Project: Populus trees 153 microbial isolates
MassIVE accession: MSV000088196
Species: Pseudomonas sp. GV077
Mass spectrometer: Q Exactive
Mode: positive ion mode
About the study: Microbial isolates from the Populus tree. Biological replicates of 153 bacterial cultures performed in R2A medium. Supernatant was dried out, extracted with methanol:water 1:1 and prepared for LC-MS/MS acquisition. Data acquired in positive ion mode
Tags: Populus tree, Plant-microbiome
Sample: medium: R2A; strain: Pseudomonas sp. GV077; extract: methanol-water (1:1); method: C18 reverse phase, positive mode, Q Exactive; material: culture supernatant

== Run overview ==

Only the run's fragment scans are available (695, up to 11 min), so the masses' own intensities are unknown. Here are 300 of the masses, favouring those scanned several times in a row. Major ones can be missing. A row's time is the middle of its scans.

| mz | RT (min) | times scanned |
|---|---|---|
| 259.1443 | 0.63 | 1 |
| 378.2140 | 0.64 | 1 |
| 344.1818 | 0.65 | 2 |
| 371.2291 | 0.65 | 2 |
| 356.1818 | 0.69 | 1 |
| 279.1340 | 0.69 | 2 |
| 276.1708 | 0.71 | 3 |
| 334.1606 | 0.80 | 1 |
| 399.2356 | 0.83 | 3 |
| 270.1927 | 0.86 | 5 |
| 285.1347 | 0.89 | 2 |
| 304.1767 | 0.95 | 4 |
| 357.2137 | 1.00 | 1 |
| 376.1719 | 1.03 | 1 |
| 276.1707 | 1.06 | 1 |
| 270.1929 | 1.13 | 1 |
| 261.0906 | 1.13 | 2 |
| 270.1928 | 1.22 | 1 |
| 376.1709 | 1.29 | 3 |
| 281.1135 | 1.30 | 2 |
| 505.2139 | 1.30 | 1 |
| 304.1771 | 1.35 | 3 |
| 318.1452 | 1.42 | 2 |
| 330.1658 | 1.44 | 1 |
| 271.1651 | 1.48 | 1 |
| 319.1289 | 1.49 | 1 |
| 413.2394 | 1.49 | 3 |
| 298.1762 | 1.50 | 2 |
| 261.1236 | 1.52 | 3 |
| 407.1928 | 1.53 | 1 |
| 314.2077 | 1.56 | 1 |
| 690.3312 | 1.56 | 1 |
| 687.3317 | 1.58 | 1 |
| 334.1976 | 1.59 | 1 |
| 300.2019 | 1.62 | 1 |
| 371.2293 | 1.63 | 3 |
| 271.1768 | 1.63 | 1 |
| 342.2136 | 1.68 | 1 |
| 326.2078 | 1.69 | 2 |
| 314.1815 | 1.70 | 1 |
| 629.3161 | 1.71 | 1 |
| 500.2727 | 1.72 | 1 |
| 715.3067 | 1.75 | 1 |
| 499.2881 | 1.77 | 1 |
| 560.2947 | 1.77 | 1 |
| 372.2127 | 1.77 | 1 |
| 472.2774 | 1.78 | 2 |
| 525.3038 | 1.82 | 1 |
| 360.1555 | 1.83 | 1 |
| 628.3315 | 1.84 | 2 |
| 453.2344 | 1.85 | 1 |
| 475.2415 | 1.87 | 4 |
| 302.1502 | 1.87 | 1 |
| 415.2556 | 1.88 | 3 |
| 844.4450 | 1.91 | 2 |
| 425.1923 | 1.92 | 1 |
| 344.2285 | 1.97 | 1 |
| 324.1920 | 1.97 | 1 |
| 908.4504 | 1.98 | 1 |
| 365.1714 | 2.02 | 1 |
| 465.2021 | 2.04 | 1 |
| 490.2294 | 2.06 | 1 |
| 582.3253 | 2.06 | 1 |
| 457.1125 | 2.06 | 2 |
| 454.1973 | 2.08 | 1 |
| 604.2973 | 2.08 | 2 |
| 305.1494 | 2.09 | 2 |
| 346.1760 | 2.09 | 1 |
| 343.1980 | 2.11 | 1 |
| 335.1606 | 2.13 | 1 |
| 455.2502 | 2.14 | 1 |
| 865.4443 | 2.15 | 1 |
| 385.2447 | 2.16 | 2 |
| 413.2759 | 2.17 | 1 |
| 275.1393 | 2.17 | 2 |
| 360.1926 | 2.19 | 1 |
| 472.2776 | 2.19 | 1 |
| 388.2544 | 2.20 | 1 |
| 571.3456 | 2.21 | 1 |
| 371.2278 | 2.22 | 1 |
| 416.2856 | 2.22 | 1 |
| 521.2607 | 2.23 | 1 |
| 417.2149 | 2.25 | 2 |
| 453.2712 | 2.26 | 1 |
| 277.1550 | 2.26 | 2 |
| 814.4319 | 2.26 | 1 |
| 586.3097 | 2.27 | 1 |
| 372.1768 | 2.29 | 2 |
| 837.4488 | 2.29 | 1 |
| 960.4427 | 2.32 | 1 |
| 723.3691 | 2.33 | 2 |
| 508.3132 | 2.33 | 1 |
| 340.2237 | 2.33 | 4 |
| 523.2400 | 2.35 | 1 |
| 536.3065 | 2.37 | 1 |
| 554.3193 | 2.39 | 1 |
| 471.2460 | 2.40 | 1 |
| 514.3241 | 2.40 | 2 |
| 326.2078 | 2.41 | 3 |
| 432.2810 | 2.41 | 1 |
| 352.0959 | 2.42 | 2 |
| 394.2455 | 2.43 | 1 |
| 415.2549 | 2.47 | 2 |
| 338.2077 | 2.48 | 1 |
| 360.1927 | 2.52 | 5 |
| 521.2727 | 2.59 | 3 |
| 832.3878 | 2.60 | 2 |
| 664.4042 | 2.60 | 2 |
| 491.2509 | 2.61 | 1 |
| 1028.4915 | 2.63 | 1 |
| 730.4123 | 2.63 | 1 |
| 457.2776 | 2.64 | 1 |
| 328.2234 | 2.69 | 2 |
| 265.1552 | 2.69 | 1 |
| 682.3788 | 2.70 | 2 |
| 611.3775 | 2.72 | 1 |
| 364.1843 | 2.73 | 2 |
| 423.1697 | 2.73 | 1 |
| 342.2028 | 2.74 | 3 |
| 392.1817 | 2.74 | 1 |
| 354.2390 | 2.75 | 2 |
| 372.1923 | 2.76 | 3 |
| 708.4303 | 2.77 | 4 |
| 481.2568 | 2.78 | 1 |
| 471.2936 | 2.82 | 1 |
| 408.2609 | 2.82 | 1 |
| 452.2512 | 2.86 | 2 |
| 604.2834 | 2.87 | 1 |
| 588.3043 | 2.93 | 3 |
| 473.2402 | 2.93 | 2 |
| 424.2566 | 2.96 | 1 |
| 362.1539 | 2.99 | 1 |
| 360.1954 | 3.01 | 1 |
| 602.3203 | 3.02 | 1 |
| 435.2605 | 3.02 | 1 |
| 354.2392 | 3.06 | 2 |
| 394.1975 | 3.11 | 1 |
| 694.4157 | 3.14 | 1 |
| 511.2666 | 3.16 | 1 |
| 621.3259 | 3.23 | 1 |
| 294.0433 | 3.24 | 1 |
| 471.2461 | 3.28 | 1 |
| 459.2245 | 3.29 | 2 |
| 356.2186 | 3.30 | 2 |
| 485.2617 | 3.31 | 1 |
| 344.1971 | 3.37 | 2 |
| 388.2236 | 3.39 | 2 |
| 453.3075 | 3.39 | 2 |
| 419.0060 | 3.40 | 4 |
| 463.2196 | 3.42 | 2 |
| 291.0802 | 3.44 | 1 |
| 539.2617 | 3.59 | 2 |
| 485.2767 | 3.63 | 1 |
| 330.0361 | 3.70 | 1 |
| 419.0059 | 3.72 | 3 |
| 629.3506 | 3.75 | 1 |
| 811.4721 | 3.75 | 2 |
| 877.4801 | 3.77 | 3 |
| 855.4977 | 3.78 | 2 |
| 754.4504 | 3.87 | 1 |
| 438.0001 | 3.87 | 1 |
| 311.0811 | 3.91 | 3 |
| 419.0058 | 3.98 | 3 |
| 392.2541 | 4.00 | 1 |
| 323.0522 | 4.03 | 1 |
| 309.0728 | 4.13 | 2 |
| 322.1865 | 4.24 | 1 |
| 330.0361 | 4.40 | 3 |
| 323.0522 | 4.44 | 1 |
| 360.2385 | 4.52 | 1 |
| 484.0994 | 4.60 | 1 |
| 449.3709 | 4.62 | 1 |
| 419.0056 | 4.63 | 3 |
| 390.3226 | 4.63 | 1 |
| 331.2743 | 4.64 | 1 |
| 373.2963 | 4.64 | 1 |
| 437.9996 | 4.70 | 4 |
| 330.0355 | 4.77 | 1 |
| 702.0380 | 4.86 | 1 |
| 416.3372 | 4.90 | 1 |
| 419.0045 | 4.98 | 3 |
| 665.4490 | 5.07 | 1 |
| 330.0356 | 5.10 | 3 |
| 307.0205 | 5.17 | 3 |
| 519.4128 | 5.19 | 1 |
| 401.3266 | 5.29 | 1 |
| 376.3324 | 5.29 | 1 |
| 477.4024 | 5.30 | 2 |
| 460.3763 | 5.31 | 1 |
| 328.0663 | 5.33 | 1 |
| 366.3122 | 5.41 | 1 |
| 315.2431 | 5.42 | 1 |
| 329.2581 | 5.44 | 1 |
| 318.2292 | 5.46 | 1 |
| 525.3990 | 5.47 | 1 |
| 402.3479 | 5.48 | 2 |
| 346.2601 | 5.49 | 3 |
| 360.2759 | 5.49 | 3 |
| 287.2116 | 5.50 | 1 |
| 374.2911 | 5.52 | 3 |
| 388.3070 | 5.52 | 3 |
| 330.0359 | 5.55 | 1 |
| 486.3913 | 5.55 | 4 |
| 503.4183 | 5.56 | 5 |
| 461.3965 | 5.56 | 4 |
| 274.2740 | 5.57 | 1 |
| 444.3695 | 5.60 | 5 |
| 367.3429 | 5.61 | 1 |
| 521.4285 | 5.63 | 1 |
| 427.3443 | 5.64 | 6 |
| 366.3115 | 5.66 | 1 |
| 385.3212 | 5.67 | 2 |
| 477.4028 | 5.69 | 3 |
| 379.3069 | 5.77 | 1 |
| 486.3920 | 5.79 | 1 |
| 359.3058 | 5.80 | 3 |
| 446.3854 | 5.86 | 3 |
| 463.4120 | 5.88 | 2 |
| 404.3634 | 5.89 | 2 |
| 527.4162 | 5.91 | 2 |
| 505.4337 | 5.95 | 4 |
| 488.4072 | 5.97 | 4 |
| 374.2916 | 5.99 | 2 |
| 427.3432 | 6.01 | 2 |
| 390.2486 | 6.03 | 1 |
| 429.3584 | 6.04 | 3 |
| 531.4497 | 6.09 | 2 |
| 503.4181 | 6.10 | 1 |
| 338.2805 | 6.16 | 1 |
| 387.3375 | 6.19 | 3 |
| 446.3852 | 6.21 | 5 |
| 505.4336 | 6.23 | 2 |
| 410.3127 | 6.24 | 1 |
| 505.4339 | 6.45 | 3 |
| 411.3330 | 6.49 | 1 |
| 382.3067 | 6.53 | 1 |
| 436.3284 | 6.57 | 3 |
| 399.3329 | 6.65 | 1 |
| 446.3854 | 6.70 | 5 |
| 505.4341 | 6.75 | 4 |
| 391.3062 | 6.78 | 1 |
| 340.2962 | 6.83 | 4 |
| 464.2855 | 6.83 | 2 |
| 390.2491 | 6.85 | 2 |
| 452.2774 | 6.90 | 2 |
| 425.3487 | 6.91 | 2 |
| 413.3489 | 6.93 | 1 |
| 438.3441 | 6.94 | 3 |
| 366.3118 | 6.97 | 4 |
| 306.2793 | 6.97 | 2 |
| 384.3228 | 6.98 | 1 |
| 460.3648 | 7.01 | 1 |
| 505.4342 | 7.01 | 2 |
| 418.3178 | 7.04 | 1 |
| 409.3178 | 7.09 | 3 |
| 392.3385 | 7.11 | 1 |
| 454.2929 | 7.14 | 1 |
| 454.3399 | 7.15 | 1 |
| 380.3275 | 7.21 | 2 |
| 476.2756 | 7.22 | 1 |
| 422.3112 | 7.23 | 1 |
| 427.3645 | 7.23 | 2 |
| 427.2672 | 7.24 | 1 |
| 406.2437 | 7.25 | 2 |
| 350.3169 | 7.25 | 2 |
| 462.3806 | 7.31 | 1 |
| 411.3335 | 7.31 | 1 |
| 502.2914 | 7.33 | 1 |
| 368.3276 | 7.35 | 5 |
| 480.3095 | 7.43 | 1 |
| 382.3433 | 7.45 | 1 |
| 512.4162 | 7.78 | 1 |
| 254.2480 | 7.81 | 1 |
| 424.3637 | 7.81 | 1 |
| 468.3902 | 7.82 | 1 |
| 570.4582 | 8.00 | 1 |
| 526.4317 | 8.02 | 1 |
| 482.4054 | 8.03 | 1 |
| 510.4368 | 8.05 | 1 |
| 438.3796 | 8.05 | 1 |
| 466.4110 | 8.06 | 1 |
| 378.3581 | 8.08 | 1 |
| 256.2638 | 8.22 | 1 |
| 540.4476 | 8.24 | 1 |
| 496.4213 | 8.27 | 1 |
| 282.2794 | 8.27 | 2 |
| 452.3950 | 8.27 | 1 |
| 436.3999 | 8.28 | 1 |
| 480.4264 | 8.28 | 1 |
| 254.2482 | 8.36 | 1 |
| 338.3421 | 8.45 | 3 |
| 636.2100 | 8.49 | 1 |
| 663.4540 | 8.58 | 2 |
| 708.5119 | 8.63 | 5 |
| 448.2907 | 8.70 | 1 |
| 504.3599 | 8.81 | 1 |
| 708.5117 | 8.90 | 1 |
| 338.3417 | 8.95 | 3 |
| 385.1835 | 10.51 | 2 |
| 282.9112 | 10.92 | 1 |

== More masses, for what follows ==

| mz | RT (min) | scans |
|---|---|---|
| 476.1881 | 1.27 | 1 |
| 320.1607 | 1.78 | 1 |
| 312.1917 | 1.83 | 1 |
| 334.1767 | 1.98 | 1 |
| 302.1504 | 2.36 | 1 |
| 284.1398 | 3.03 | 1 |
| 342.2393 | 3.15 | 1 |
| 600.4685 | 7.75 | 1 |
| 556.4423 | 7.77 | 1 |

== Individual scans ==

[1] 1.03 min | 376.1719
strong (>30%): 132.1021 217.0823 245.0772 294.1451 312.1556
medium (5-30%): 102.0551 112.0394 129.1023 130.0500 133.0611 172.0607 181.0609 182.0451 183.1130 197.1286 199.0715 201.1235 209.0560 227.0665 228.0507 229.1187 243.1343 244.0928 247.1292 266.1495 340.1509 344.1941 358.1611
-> Tentatively Asp-Glu-Ile, CCC(C)C(NC(=O)C(CCC(=O)O)NC(=O)C(N)CC(=O)O)C(=O)O or a related isomer (C15H25N3O8, [M+H]+). Estimated probability 0.51.
Peaks:
358.1611 C15H24N3O7+ (H2O lost)
340.1509 C15H22N3O6+ (2 H2O lost)
312.1556 C14H22N3O5+ (CH2O2 + H2O lost)
294.1451 C14H20N3O4+
266.1495 C13H20N3O3+
247.1292 C10H19N2O5+
245.0772 C9H13N2O6+
244.0928 C9H14N3O5+
243.1343 C11H19N2O4+
229.1187 C10H17N2O4+
228.0507 C9H10NO6+
227.0665 C9H11N2O5+
217.0823 C8H13N2O5+
201.1235 C9H17N2O3+
199.0715 C8H11N2O4+
197.1286 C10H17N2O2+
183.1130 C9H15N2O2+
182.0451 C8H8NO4+
181.0609 C8H9N2O3+
172.0607 C7H10NO4+
133.0611 C4H9N2O3+
132.1021 C6H14NO2+
130.0500 C5H8NO3+
129.1023 C6H13N2O+
112.0394 C5H6NO2+
102.0551 C4H8NO2+

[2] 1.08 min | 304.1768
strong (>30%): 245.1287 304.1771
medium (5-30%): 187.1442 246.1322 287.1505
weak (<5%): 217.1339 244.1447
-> Tentatively N=C(N)NCCCC1NC(=O)C(Cc2ccccc2)NC1=O or a related isomer (C15H21N5O2, [M+H]+). Estimated probability 0.66. Likely class: Carboxylic acids and derivatives.
Peaks:
304.1771 precursor
287.1505 C15H19N4O2+ (NH3 lost)
245.1287 C14H17N2O2+ (CH5N3 lost)
244.1447 C14H18N3O+ (CH4N2O lost)
217.1339 C13H17N2O+ (C2H5N3O lost)
187.1442 C9H19N2O2+

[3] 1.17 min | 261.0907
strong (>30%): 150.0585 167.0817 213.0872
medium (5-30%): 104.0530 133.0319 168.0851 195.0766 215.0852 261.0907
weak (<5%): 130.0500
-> [M+H]+, C10H16N2O4S, O=C(O)C(CCSC)NC(=O)C1CCC(=O)N1, PyroGlu-Met [level 2].
Peaks:
261.0907 precursor
215.0852 C9H15N2O2S+ (CH2O2 lost)
213.0872 C9H13N2O4+ (CH4S lost)
195.0766 C9H11N2O3+
167.0817 C8H11N2O2+ (C2H6O2S lost)
150.0585 C5H12NO2S+
133.0319 C5H9O2S+
130.0500 C5H8NO3+
104.0530 C4H10NS+

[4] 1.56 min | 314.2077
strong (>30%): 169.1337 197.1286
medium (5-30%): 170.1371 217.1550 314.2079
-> Likely Pro-Val-Val, CC(C)C(NC(=O)C(NC(=O)C1CCCN1)C(C)C)C(=O)O or a close isomer (C15H27N3O4, [M+H]+). Estimated probability 0.79. Likely class: Polypeptides.
Peaks:
314.2079 precursor
217.1550 C10H21N2O3+ (C5H7NO lost)
197.1286 C10H17N2O2+
169.1337 C9H17N2O+

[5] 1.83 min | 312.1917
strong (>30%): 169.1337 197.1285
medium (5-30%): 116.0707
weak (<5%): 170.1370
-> Tentatively Pro-Val-Pro, CC(C)C(NC(=O)C1CCCN1)C(=O)N1CCCC1C(=O)O or a related isomer (C15H25N3O4, [M+H]+). Estimated probability 0.52. Likely class: Carboxylic acids and derivatives.
Possible structures for C15H25N3O4 [M+H]+ (probability):
Pro-Val-Pro, CC(C)C(NC(=O)C1CCCN1)C(=O)N1CCCC1C(=O)O 0.30
Val-pro-pro, CC(C)C(N)C(=O)N1CCCC1C(=O)N1CCCC1C(=O)O 0.11
not listed 0.59
Peaks:
197.1285 C10H17N2O2+
169.1337 C9H17N2O+
116.0707 C5H10NO2+

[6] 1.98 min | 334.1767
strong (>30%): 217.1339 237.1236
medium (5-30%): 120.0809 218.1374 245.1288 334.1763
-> Tentatively Pro-Phe-Ala, CC(NC(=O)C(Cc1ccccc1)NC(=O)C1CCCN1)C(=O)O or a related isomer (C17H23N3O4, [M+H]+). Estimated probability 0.52. Likely class: Polypeptides.
Possible structures for C17H23N3O4 [M+H]+ (probability):
Pro-Phe-Ala, CC(NC(=O)C(Cc1ccccc1)NC(=O)C1CCCN1)C(=O)O 0.39
not listed 0.61
Peaks:
334.1763 precursor
245.1288 C14H17N2O2+ (C3H7NO2 lost)
237.1236 C12H17N2O3+ (C5H7NO lost)
217.1339 C13H17N2O+
120.0809 C8H10N+

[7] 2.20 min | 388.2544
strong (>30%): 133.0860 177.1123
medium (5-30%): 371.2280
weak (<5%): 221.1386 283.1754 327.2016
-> [M+NH4]+ of C16H34O9: Octaethylene glycol, OCCOCCOCCOCCOCCOCCOCCOCCO. Estimated probability 0.92. Likely class: Organooxygen compounds.
Possible structures for C16H34O9 [M+NH4]+ (probability):
Octaethylene glycol, OCCOCCOCCOCCOCCOCCOCCOCCO 0.92
not listed 0.08
Peaks:
371.2280 C16H35O9+ (NH3 lost)
327.2016 C14H31O8+ (C2H7NO lost)
283.1754 C12H27O7+
177.1123 C8H17O4+
133.0860 C6H13O3+

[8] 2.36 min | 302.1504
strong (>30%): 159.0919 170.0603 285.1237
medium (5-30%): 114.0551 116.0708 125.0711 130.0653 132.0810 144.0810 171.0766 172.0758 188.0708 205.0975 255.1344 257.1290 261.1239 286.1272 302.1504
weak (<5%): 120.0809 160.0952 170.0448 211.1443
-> Tentative: trp-pro (C16H19N3O3, [M+H]+), NC(Cc1c[nH]c2ccccc12)C(=O)N1CCCC1C(=O)O, or a close isomer.
Peaks:
302.1504 precursor
285.1237 C16H17N2O3+ (NH3 lost)
257.1290 C15H17N2O2+ (CH3NO lost)
170.0603 C11H8NO+
159.0919 C10H11N2+
144.0810 C10H10N+
132.0810 C9H10N+

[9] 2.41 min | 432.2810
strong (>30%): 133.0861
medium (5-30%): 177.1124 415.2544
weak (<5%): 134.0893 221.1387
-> [M+NH4]+ of C18H38O10: Nonaethylene glycol, OCCOCCOCCOCCOCCOCCOCCOCCOCCO. Estimated probability 0.92. Likely class: Organooxygen compounds.
Possible structures for C18H38O10 [M+NH4]+ (probability):
Nonaethylene glycol, OCCOCCOCCOCCOCCOCCOCCOCCOCCO 0.92
not listed 0.08
Peaks:
415.2544 C18H39O10+ (NH3 lost)
221.1387 C10H21O5+
177.1124 C8H17O4+
133.0861 C6H13O3+

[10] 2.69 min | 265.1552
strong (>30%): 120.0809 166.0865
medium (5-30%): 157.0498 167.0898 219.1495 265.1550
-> Tentatively 2-(5-aminopentanoylamino)-3-phenylpropanoic acid, NCCCCC(=O)NC(Cc1ccccc1)C(=O)O or a related isomer (C14H20N2O3, [M+H]+). Estimated probability 0.51.
Possible structures for C14H20N2O3 [M+H]+ (probability):
2-(5-aminopentanoylamino)-3-phenylpropanoic acid, NCCCCC(=O)NC(Cc1ccccc1)C(=O)O 0.12
2-(4-aminopentanoylamino)-3-phenylpropanoic acid, CC(N)CCC(=O)NC(Cc1ccccc1)C(=O)O 0.11
2-[(4-amino-2-methylbutanoyl)amino]-3-phenylpropanoic acid, CC(CCN)C(=O)NC(Cc1ccccc1)C(=O)O 0.04
not listed 0.73
Peaks:
265.1550 precursor
219.1495 C13H19N2O+ (CH2O2 lost)
166.0865 C9H12NO2+ (C5H9NO lost)
120.0809 C8H10N+

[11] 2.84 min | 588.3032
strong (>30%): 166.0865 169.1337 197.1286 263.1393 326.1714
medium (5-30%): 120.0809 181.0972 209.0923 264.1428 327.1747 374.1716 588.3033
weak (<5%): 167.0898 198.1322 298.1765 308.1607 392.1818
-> Likely CC(C)C(NC(=O)C1CCCN1)C(=O)NC(CCC(=O)O)C(=O)N1CCCC1C(=O)NC(Cc1ccccc1)C(=O)O or a close isomer (C29H41N5O8, [M+H]+). Estimated probability 0.80. Likely class: Polypeptides.
Peaks:
588.3033 precursor
392.1818 C19H26N3O6+
374.1716 C19H24N3O5+
326.1714 C15H24N3O5+
308.1607 C15H22N3O4+
298.1765 C14H24N3O4+
263.1393 C14H19N2O3+
209.0923 C10H13N2O3+
197.1286 C10H17N2O2+
181.0972 C9H13N2O2+
169.1337 C9H17N2O+
166.0865 C9H12NO2+
120.0809 C8H10N+

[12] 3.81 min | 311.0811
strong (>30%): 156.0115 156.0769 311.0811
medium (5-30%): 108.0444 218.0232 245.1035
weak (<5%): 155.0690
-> Putatively Sulfadimethoxine (C12H14N4O4S, [M+H]+): COc1cc(NS(=O)(=O)c2ccc(N)cc2)nc(OC)n1.
Peaks:
311.0811 precursor
245.1035 C12H13N4O2+ (H2O2S lost)
218.0232 C6H8N3O4S+ (C6H7N lost)
156.0769 C6H10N3O2+
156.0115 C6H6NO2S+
108.0444 C6H6NO+

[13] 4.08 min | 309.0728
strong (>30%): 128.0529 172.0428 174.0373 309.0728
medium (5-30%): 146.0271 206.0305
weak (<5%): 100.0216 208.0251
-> [M+H]+ of C14H16N2O2S2; best candidate, uncertain: CN1C(C(=O)O)CSC1C1CSC(c2ccccc2)=N1. Estimated probability 0.60. Likely class: Carboxylic acids and derivatives.
Possible structures for C14H16N2O2S2 [M+H]+ (probability):
CN1C(C(=O)O)CSC1C1CSC(c2ccccc2)=N1 0.60
not listed 0.40
Peaks:
309.0728 precursor
208.0251 C10H10NS2+
206.0305 C7H12NO2S2+
174.0373 C10H8NS+
172.0428 C7H10NO2S+
146.0271 C5H8NO2S+
128.0529 C6H10NS+
100.0216 C4H6NS+

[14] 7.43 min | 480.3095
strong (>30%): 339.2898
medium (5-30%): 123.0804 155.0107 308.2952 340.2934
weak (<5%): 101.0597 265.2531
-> LPE 18:1, C23H46NO7P, [M+H]+; lysophosphatidylethanolamine by its class-specific fragments. Double-bond position and branching are not determined.
Peaks:
339.2898 C21H39O3+
308.2952 C20H38NO+
265.2531 C18H33O+
155.0107 C3H8O5P+
123.0804 C8H11O+
101.0597 C5H9O2+

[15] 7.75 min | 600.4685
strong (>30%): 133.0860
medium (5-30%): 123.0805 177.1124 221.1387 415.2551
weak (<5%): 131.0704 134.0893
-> Likely Polidocanol, CCCCCCCCCCCCOCCOCCOCCOCCOCCOCCOCCOCCOCCO or a close isomer (C30H62O10, [M+NH4]+). Estimated probability 0.76. Likely class: Organooxygen compounds.
Peaks:
415.2551 C18H39O10+
221.1387 C10H21O5+
177.1124 C8H17O4+
133.0860 C6H13O3+
131.0704 C6H11O3+
123.0805 C8H11O+

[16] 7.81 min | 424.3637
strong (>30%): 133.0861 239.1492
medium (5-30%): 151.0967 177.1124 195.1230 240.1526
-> Likely Laureth-5, CCCCCCCCCCCCOCCOCCOCCOCCOCCO or a close isomer (C22H46O6, [M+NH4]+). Estimated probability 0.79. Likely class: Organooxygen compounds.
Possible structures for C22H46O6 [M+NH4]+ (probability):
Laureth-5, CCCCCCCCCCCCOCCOCCOCCOCCOCCO 0.44
CCCCCCCCCCC(C)OCCOCCOCCOCCOCCO 0.17
CCCCCCCCCC(CC)OCCOCCOCCOCCOCCO 0.04
CCCCCCCC(CCCC)OCCOCCOCCOCCOCCO 0.03
not listed 0.32
Peaks:
239.1492 C10H23O6+
195.1230 C8H19O5+
151.0967 C6H15O4+

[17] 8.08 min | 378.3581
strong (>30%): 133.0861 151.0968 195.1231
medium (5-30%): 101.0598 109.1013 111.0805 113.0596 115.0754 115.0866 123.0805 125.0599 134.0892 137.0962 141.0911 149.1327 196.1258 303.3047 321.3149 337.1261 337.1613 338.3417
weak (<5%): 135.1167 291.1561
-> Tentatively 2-[2-(2-pentadecoxyethoxy)ethoxy]ethanol, CCCCCCCCCCCCCCCOCCOCCOCCO or a related isomer (C21H44O4, [M+NH4]+). Estimated probability 0.54.
Peaks:
151.0968 C6H15O4+
149.1327 C11H17+
141.0911 C8H13O2+
137.0962 C9H13O+
135.1167 C10H15+
123.0805 C8H11O+
115.0754 C6H11O2+
113.0596 C6H9O2+
111.0805 C7H11O+
109.1013 C8H13+
101.0598 C5H9O2+

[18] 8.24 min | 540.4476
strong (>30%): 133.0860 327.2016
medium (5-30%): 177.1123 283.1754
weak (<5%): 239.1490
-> Tentatively CCCCCCCCCCCCCCOCCOCCOCCOCCOCCOCCOCCO or a related isomer (C28H58O8, [M+NH4]+). Estimated probability 0.51. Likely class: Organooxygen compounds.
Peaks:
327.2016 C14H31O8+
283.1754 C12H27O7+
239.1490 C10H23O6+

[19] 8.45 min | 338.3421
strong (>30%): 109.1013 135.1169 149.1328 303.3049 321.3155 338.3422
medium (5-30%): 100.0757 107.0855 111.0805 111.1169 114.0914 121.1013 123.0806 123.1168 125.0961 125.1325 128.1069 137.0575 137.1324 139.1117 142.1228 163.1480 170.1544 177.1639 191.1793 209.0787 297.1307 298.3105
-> C22H43NO, [M+H]+: FA 22:1 amide or an isomer (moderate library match).
Peaks:
338.3422 precursor
321.3155 C22H41O+ (NH3 lost)
303.3049 C22H39+ (H2O + NH3 lost)
177.1639 C13H21+
170.1544 C10H20NO+
163.1480 C12H19+
149.1328 C11H17+
142.1228 C8H16NO+
139.1117 C9H15O+
137.1324 C10H17+
135.1169 C10H15+
128.1069 C7H14NO+
125.0961 C8H13O+
123.1168 C9H15+
121.1013 C9H13+
114.0914 C6H12NO+
111.1169 C8H15+
109.1013 C8H13+
107.0855 C8H11+
100.0757 C5H10NO+

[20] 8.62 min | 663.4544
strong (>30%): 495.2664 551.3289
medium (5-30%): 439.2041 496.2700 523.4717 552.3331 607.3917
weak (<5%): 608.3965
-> Likely Tris(2,4-di-tert-butylphenyl)phosphate, CC(C)(C)c1ccc(OP(=O)(Oc2ccc(C(C)(C)C)cc2C(C)(C)C)Oc2ccc(C(C)(C)C)cc2C(C)(C)C)c(C(C)(C)C)c1 (C42H63O4P, [M+H]+). Estimated probability 0.83. Likely class: Organic phosphoric acids and derivatives.
Possible structures for C42H63O4P [M+H]+ (probability):
Tris(2,4-di-tert-butylphenyl)phosphate, CC(C)(C)c1ccc(OP(=O)(Oc2ccc(C(C)(C)C)cc2C(C)(C)C)Oc2ccc(C(C)(C)C)cc2C(C)(C)C)c(C(C)(C)C)c1 0.83
not listed 0.17
Peaks:
607.3917 C38H56O4P+ (C4H8 lost)
551.3289 C34H48O4P+
495.2664 C30H40O4P+
439.2041 C26H32O4P+

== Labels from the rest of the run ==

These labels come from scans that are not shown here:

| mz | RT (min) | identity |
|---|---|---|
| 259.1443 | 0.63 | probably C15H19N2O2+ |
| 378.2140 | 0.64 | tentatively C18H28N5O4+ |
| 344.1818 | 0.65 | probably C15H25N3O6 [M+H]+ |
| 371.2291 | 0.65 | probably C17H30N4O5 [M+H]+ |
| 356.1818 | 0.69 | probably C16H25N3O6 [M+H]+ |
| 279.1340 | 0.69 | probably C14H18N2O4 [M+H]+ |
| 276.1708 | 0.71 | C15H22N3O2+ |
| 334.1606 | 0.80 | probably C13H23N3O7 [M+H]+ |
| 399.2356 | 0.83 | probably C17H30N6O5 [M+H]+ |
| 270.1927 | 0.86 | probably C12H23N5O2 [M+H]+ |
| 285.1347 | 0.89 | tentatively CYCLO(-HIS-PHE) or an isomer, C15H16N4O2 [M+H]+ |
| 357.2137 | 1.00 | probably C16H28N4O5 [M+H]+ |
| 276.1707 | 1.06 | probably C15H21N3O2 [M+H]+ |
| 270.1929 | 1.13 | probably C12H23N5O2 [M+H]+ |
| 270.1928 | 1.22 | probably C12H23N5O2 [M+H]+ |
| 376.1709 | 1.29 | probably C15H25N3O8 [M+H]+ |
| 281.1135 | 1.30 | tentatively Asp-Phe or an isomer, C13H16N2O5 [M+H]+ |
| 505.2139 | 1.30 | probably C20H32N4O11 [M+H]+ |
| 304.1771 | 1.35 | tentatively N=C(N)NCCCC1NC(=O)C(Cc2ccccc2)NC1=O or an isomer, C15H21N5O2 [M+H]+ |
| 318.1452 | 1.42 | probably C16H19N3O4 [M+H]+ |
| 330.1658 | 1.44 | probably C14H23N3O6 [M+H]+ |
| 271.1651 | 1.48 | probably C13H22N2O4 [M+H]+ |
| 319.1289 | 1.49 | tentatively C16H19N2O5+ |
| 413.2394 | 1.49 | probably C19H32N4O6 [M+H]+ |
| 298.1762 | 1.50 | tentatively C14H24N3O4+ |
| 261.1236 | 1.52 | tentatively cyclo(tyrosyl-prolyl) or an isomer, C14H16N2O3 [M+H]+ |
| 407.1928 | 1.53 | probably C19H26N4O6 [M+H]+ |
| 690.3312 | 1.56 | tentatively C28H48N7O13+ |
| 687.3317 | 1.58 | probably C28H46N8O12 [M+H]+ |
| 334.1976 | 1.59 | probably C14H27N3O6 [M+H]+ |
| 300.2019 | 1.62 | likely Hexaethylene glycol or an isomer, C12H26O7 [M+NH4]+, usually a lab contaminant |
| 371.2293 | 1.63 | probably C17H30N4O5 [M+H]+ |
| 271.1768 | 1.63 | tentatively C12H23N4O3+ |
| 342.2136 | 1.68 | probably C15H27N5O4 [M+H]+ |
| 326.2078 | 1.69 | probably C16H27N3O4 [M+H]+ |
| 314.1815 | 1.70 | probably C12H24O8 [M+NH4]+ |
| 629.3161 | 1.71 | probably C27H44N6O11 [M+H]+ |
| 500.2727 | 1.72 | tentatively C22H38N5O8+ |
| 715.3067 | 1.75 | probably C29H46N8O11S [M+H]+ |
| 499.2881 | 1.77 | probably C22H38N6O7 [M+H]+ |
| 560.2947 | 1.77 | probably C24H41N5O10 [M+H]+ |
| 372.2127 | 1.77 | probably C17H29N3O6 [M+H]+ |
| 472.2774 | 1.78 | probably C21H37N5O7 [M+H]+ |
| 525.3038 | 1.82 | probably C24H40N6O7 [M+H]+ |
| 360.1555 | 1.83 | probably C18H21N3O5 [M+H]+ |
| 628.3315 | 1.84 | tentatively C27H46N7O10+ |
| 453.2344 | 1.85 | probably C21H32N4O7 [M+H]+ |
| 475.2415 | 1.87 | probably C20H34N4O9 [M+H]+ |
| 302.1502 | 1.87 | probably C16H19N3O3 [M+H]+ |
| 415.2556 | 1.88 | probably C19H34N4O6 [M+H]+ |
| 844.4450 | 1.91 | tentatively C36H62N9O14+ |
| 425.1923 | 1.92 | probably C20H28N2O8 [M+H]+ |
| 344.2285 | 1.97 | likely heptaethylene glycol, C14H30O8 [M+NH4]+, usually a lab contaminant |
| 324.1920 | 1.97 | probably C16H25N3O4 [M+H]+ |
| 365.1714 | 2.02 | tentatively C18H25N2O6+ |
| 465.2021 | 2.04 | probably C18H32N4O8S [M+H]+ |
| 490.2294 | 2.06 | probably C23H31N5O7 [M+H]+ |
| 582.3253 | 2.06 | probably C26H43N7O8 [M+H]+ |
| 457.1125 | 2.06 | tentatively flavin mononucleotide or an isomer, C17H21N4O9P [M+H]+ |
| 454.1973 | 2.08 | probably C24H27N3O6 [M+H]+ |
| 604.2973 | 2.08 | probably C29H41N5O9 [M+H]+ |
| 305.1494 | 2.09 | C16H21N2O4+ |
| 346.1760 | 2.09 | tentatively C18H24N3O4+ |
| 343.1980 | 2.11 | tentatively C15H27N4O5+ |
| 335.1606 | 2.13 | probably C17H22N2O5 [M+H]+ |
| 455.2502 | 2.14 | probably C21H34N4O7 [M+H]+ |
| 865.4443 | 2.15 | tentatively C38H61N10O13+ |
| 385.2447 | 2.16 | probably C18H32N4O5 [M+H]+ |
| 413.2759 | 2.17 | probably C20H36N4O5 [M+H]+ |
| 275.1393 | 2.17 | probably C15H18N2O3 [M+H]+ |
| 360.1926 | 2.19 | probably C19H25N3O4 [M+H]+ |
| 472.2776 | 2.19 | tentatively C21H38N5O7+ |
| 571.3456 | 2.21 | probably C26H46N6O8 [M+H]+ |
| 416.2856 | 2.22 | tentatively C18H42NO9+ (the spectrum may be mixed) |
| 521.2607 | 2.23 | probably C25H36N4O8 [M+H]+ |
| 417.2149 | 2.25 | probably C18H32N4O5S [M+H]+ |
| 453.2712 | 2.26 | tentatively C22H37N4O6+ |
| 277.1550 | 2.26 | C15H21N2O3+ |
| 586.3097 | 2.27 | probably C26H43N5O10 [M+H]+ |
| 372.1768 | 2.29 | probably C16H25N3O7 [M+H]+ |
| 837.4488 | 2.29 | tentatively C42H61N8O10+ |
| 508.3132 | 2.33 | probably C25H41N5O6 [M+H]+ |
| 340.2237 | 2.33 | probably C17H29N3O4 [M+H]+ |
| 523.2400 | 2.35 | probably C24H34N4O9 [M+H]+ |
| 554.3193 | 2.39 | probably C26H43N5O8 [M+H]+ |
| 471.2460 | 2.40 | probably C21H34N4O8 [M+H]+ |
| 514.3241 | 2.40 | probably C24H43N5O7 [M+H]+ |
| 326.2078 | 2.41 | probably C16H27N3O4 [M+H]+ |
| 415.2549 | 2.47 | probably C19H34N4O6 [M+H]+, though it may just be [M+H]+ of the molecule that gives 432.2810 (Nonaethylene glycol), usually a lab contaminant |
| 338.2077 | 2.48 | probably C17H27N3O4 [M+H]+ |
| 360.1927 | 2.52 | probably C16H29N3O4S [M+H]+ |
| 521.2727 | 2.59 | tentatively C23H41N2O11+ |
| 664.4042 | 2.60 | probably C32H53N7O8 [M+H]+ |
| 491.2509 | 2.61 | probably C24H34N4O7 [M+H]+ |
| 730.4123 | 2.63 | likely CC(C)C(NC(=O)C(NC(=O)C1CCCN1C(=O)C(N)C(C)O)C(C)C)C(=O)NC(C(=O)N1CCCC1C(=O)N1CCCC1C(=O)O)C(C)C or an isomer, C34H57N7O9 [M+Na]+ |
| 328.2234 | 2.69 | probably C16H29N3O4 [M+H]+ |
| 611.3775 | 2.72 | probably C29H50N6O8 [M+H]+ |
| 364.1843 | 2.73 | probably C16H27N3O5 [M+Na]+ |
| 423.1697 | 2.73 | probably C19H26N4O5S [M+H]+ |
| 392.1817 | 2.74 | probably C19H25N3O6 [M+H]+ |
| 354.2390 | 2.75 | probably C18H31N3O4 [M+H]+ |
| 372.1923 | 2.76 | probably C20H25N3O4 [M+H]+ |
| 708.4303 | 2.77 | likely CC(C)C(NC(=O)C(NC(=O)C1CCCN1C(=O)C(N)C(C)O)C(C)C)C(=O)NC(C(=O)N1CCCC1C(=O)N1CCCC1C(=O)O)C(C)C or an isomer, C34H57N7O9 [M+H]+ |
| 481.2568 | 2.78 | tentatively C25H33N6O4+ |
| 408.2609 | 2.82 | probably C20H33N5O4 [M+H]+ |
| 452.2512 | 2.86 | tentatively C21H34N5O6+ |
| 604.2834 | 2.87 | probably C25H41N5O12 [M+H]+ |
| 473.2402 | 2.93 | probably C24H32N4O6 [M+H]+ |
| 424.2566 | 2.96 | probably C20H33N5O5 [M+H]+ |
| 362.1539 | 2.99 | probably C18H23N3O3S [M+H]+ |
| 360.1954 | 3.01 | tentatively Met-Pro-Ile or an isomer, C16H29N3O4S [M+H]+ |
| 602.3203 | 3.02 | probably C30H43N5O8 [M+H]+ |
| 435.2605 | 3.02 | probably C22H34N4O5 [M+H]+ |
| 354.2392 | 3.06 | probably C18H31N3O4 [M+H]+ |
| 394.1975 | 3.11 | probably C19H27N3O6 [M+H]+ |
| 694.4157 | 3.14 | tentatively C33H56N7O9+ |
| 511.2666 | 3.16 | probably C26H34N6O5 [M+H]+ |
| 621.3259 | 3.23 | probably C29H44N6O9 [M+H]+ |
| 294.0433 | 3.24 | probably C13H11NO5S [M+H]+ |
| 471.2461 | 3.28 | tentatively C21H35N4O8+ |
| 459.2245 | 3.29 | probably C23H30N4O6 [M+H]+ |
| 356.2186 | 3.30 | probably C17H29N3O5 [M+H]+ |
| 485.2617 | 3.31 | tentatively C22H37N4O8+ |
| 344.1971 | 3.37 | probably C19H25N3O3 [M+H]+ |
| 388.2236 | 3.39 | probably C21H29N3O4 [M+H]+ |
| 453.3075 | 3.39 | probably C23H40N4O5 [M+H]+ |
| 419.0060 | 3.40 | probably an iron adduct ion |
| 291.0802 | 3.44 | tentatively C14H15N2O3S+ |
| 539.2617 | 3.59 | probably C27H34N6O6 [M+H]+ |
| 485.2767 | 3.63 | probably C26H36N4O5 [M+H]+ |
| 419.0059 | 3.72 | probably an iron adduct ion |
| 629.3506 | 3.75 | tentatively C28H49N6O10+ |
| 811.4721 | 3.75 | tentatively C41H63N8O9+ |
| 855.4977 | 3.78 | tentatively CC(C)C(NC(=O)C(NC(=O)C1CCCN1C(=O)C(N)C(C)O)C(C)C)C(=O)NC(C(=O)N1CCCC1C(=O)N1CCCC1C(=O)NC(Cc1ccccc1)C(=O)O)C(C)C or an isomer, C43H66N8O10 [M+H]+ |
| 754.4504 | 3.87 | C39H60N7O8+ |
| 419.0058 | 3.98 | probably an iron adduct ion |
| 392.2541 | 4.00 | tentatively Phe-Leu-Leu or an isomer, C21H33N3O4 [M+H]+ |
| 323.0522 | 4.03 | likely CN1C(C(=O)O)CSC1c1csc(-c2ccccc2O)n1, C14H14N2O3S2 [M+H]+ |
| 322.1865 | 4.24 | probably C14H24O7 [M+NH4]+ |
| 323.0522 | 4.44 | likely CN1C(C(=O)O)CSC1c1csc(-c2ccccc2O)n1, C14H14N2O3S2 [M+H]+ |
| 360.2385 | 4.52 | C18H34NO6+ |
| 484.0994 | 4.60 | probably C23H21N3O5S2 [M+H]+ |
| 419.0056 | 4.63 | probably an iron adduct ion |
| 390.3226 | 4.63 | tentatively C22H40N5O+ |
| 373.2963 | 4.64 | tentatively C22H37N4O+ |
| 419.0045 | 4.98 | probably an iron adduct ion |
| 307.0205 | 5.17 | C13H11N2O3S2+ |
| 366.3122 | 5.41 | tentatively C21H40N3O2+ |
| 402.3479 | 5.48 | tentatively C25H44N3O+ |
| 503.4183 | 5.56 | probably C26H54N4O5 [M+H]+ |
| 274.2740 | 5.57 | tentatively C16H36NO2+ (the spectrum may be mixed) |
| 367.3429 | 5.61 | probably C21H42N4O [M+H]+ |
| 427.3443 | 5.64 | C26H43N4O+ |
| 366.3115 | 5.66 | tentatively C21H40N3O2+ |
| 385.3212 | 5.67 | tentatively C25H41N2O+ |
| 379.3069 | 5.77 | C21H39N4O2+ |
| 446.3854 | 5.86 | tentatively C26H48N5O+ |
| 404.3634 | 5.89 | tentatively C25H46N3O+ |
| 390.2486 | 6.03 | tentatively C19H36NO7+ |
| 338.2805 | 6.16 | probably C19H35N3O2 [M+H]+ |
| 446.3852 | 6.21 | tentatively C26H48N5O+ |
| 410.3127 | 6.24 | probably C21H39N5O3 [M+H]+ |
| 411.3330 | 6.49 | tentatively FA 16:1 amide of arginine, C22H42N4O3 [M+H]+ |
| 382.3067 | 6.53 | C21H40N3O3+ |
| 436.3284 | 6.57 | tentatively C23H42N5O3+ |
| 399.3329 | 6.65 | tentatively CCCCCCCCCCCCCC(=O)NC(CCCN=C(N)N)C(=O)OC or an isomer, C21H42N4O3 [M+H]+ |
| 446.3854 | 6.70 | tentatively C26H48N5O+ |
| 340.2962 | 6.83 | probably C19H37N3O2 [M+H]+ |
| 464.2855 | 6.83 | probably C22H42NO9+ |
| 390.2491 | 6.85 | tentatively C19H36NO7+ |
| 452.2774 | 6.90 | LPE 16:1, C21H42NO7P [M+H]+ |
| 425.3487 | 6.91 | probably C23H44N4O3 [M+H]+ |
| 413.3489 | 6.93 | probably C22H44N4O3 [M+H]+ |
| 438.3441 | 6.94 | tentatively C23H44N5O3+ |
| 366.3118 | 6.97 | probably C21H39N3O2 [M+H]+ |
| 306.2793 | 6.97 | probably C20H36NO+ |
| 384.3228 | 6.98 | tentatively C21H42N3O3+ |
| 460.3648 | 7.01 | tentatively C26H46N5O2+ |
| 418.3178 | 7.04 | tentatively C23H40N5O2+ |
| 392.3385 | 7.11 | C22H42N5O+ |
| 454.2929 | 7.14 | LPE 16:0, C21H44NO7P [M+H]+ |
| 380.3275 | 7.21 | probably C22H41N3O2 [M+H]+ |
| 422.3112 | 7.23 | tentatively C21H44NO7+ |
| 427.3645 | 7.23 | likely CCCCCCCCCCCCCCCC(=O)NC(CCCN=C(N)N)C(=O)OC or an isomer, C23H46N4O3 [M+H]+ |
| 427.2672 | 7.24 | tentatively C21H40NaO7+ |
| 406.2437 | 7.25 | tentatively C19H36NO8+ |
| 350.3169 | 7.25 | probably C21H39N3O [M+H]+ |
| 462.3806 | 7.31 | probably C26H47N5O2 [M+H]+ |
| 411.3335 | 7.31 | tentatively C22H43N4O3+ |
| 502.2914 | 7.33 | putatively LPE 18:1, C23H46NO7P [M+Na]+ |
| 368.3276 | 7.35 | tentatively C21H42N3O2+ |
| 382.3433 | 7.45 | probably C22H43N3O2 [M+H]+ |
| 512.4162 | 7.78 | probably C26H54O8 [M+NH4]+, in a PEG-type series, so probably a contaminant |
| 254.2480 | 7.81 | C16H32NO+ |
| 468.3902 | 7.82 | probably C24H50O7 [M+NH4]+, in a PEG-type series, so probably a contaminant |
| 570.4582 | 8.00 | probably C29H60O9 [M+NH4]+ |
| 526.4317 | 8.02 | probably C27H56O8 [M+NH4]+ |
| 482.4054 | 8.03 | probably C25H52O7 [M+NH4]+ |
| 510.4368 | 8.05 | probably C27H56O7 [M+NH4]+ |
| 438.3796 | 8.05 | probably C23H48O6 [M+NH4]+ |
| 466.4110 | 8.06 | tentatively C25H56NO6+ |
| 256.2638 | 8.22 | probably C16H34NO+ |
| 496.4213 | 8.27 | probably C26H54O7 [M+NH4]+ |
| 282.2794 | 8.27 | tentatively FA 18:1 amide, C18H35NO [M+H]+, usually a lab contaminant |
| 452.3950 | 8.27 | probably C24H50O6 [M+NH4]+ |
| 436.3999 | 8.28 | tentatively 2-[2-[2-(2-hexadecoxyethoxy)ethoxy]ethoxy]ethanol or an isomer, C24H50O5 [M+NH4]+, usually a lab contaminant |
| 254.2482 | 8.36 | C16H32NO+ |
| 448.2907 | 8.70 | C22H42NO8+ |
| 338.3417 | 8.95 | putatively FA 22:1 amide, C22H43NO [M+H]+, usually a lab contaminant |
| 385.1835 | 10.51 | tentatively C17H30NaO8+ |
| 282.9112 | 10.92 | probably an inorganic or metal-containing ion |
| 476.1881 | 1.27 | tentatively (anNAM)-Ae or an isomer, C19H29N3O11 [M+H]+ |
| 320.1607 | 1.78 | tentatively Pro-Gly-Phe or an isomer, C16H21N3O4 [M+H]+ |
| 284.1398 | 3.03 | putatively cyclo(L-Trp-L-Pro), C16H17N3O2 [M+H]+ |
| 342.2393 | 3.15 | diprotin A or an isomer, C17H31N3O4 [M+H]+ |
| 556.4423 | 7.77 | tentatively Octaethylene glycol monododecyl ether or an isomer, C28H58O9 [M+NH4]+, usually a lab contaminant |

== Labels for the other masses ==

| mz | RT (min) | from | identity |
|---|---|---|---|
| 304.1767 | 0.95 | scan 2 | tentatively N=C(N)NCCCC1NC(=O)C(Cc2ccccc2)NC1=O or an isomer, C15H21N5O2 [M+H]+ |
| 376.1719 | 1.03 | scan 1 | tentatively Asp-Glu-Ile or an isomer, C15H25N3O8 [M+H]+ |
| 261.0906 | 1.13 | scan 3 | putatively PyroGlu-Met, C10H16N2O4S [M+H]+ |
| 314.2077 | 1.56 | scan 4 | likely Pro-Val-Val or an isomer, C15H27N3O4 [M+H]+ |
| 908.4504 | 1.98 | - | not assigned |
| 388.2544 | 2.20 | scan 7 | Octaethylene glycol, C16H34O9 [M+NH4]+, usually a lab contaminant |
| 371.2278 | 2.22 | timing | probably [M+H]+ of the molecule that gives 388.2544 (Octaethylene glycol), usually a lab contaminant |
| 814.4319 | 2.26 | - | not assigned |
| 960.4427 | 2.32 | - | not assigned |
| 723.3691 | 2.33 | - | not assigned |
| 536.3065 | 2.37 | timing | probably [M+Na]+ of the molecule that gives 514.3241 (C24H43N5O7) |
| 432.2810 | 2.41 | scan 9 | Nonaethylene glycol, C18H38O10 [M+NH4]+, usually a lab contaminant |
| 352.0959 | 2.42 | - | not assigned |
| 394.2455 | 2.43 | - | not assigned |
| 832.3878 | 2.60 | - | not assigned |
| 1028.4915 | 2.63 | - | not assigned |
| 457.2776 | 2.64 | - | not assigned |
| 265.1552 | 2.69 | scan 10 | tentatively 2-(5-aminopentanoylamino)-3-phenylpropanoic acid or an isomer, C14H20N2O3 [M+H]+ |
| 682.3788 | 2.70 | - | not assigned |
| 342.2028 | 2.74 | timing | probably [M+H]+ of the molecule that gives 364.1843 (C16H27N3O5) |
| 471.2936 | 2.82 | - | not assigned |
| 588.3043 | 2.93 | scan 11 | likely CC(C)C(NC(=O)C1CCCN1)C(=O)NC(CCC(=O)O)C(=O)N1CCCC1C(=O)NC(Cc1ccccc1)C(=O)O or an isomer, C29H41N5O8 [M+H]+ |
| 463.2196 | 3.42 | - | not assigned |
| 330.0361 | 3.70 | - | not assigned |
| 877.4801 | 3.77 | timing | probably [M+Na]+ of the molecule that gives 855.4977 (C43H66N8O10) |
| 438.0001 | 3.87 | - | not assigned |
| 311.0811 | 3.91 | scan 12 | putatively Sulfadimethoxine, C12H14N4O4S [M+H]+, often an added standard |
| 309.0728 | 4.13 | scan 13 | tentatively CN1C(C(=O)O)CSC1C1CSC(c2ccccc2)=N1, C14H16N2O2S2 [M+H]+ |
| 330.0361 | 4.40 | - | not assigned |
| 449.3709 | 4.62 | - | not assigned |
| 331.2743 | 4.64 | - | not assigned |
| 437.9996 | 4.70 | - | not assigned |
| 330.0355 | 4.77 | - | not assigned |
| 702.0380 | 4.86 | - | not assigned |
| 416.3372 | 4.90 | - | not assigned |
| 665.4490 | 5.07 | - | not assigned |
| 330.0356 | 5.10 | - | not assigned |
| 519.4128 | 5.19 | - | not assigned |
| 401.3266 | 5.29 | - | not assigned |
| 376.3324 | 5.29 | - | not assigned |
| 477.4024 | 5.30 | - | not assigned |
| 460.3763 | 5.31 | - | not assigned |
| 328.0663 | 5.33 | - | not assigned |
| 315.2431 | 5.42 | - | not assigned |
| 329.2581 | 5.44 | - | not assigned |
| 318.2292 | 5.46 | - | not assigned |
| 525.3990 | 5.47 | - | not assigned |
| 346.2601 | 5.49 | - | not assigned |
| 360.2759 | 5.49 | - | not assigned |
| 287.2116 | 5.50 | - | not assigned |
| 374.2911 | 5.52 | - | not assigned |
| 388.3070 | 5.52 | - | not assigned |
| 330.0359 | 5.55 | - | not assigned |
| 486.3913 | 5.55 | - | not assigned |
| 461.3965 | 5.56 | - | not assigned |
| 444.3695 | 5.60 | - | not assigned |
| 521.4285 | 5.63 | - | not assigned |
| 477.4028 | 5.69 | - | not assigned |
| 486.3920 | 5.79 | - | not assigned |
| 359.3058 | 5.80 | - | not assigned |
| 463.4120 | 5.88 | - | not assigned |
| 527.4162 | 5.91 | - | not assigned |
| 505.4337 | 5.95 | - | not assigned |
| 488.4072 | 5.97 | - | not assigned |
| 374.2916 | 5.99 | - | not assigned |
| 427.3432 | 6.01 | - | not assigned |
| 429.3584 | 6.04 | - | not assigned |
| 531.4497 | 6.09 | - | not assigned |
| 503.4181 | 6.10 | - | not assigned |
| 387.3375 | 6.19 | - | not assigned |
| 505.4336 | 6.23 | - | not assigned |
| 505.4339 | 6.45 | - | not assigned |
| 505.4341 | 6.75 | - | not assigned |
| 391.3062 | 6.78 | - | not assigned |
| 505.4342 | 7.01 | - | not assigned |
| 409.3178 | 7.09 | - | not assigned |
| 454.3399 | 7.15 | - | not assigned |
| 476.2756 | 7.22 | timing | probably [M+Na]+ of the molecule that gives 454.2929 (LPE 16:0) |
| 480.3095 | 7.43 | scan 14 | LPE 18:1, C23H46NO7P [M+H]+ |
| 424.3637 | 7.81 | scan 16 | likely Laureth-5 or an isomer, C22H46O6 [M+NH4]+, usually a lab contaminant |
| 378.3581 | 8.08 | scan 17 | tentatively 2-[2-(2-pentadecoxyethoxy)ethoxy]ethanol or an isomer, C21H44O4 [M+NH4]+, usually a lab contaminant |
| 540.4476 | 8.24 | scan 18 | tentatively CCCCCCCCCCCCCCOCCOCCOCCOCCOCCOCCOCCO or an isomer, C28H58O8 [M+NH4]+, usually a lab contaminant |
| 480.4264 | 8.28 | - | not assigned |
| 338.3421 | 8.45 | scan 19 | tentatively FA 22:1 amide or an isomer, C22H43NO [M+H]+, usually a lab contaminant |
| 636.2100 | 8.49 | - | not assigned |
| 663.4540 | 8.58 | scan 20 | likely Tris(2,4-di-tert-butylphenyl)phosphate, C42H63O4P [M+H]+, usually a lab contaminant |
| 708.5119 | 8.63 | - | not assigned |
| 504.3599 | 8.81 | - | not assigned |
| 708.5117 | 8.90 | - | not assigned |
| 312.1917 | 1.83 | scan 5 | tentatively Pro-Val-Pro or an isomer, C15H25N3O4 [M+H]+ |
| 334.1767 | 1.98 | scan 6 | tentatively Pro-Phe-Ala or an isomer, C17H23N3O4 [M+H]+ |
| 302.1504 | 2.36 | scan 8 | tentatively trp-pro or an isomer, C16H19N3O3 [M+H]+ |
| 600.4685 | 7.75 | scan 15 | likely Polidocanol or an isomer, C30H62O10 [M+NH4]+, usually a lab contaminant |

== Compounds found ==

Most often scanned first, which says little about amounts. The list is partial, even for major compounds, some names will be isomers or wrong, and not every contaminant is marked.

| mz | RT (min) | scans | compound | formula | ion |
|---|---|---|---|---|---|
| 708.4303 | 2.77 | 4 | likely CC(C)C(NC(=O)C(NC(=O)C1CCCN1C(=O)C(N)C(C)O)C(C)C)C(=O)NC(C(=O)N1CCCC1C(=O)N1CCCC1C(=O)O)C(C)C or an isomer | C34H57N7O9 | [M+H]+ |
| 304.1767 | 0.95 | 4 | tentatively N=C(N)NCCCC1NC(=O)C(Cc2ccccc2)NC1=O or an isomer | C15H21N5O2 | [M+H]+ |
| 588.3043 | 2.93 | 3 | likely CC(C)C(NC(=O)C1CCCN1)C(=O)NC(CCC(=O)O)C(=O)N1CCCC1C(=O)NC(Cc1ccccc1)C(=O)O or an isomer | C29H41N5O8 | [M+H]+ |
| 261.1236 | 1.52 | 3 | tentatively cyclo(tyrosyl-prolyl) or an isomer | C14H16N2O3 | [M+H]+ |
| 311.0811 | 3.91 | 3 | putatively Sulfadimethoxine, often an added standard | C12H14N4O4S | [M+H]+ |
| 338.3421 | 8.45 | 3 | tentatively FA 22:1 amide or an isomer, usually a lab contaminant | C22H43NO | [M+H]+ |
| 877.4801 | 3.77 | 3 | tentatively CC(C)C(NC(=O)C(NC(=O)C1CCCN1C(=O)C(N)C(C)O)C(C)C)C(=O)NC(C(=O)N1CCCC1C(=O)N1CCCC1C(=O)NC(Cc1ccccc1)C(=O)O)C(C)C or an isomer | C43H66N8O10 | probably [M+Na]+ |
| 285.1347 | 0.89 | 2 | tentatively CYCLO(-HIS-PHE) or an isomer | C15H16N4O2 | [M+H]+ |
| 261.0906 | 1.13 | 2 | putatively PyroGlu-Met | C10H16N2O4S | [M+H]+ |
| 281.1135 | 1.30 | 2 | tentatively Asp-Phe or an isomer | C13H16N2O5 | [M+H]+ |
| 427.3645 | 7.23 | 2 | likely CCCCCCCCCCCCCCCC(=O)NC(CCCN=C(N)N)C(=O)OC or an isomer | C23H46N4O3 | [M+H]+ |
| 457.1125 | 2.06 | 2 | tentatively flavin mononucleotide or an isomer | C17H21N4O9P | [M+H]+ |
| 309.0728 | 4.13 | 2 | tentatively CN1C(C(=O)O)CSC1C1CSC(c2ccccc2)=N1 | C14H16N2O2S2 | [M+H]+ |
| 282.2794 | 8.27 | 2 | tentatively FA 18:1 amide, usually a lab contaminant | C18H35NO | [M+H]+ |
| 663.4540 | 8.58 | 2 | likely Tris(2,4-di-tert-butylphenyl)phosphate, usually a lab contaminant | C42H63O4P | [M+H]+ |
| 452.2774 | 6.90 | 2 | LPE 16:1 | C21H42NO7P | [M+H]+ |
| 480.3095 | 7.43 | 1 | LPE 18:1 | C23H46NO7P | [M+H]+ |
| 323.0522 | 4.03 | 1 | likely CN1C(C(=O)O)CSC1c1csc(-c2ccccc2O)n1 | C14H14N2O3S2 | [M+H]+ |
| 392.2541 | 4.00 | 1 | tentatively Phe-Leu-Leu or an isomer | C21H33N3O4 | [M+H]+ |
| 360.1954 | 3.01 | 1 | tentatively Met-Pro-Ile or an isomer | C16H29N3O4S | [M+H]+ |
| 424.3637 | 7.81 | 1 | likely Laureth-5 or an isomer, usually a lab contaminant | C22H46O6 | [M+NH4]+ |
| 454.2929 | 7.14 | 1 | LPE 16:0 | C21H44NO7P | [M+H]+ |
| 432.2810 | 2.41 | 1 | Nonaethylene glycol, usually a lab contaminant | C18H38O10 | [M+NH4]+ |
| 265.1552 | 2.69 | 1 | tentatively 2-(5-aminopentanoylamino)-3-phenylpropanoic acid or an isomer | C14H20N2O3 | [M+H]+ |
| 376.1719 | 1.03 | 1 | tentatively Asp-Glu-Ile or an isomer | C15H25N3O8 | [M+H]+ |
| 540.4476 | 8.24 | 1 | tentatively CCCCCCCCCCCCCCOCCOCCOCCOCCOCCOCCOCCO or an isomer, usually a lab contaminant | C28H58O8 | [M+NH4]+ |
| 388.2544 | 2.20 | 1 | Octaethylene glycol, usually a lab contaminant | C16H34O9 | [M+NH4]+ |
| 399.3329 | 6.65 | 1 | tentatively CCCCCCCCCCCCCC(=O)NC(CCCN=C(N)N)C(=O)OC or an isomer | C21H42N4O3 | [M+H]+ |
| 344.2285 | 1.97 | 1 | likely heptaethylene glycol, usually a lab contaminant | C14H30O8 | [M+NH4]+ |
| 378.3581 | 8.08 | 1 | tentatively 2-[2-(2-pentadecoxyethoxy)ethoxy]ethanol or an isomer, usually a lab contaminant | C21H44O4 | [M+NH4]+ |
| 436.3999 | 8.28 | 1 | tentatively 2-[2-[2-(2-hexadecoxyethoxy)ethoxy]ethoxy]ethanol or an isomer, usually a lab contaminant | C24H50O5 | [M+NH4]+ |
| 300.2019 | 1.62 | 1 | likely Hexaethylene glycol or an isomer, usually a lab contaminant | C12H26O7 | [M+NH4]+ |
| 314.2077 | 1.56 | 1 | likely Pro-Val-Val or an isomer | C15H27N3O4 | [M+H]+ |
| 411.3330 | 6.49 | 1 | tentatively FA 16:1 amide of arginine | C22H42N4O3 | [M+H]+ |
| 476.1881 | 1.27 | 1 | tentatively (anNAM)-Ae or an isomer | C19H29N3O11 | [M+H]+ |
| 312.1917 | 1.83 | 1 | tentatively Pro-Val-Pro or an isomer | C15H25N3O4 | [M+H]+ |
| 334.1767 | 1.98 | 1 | tentatively Pro-Phe-Ala or an isomer | C17H23N3O4 | [M+H]+ |
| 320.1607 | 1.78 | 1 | tentatively Pro-Gly-Phe or an isomer | C16H21N3O4 | [M+H]+ |
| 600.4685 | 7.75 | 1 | likely Polidocanol or an isomer, usually a lab contaminant | C30H62O10 | [M+NH4]+ |
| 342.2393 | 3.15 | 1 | diprotin A or an isomer | C17H31N3O4 | [M+H]+ |
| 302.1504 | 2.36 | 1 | tentatively trp-pro or an isomer | C16H19N3O3 | [M+H]+ |
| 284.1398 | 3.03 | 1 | putatively cyclo(L-Trp-L-Pro) | C16H17N3O2 | [M+H]+ |
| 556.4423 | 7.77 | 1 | tentatively Octaethylene glycol monododecyl ether or an isomer, usually a lab contaminant | C28H58O9 | [M+NH4]+ |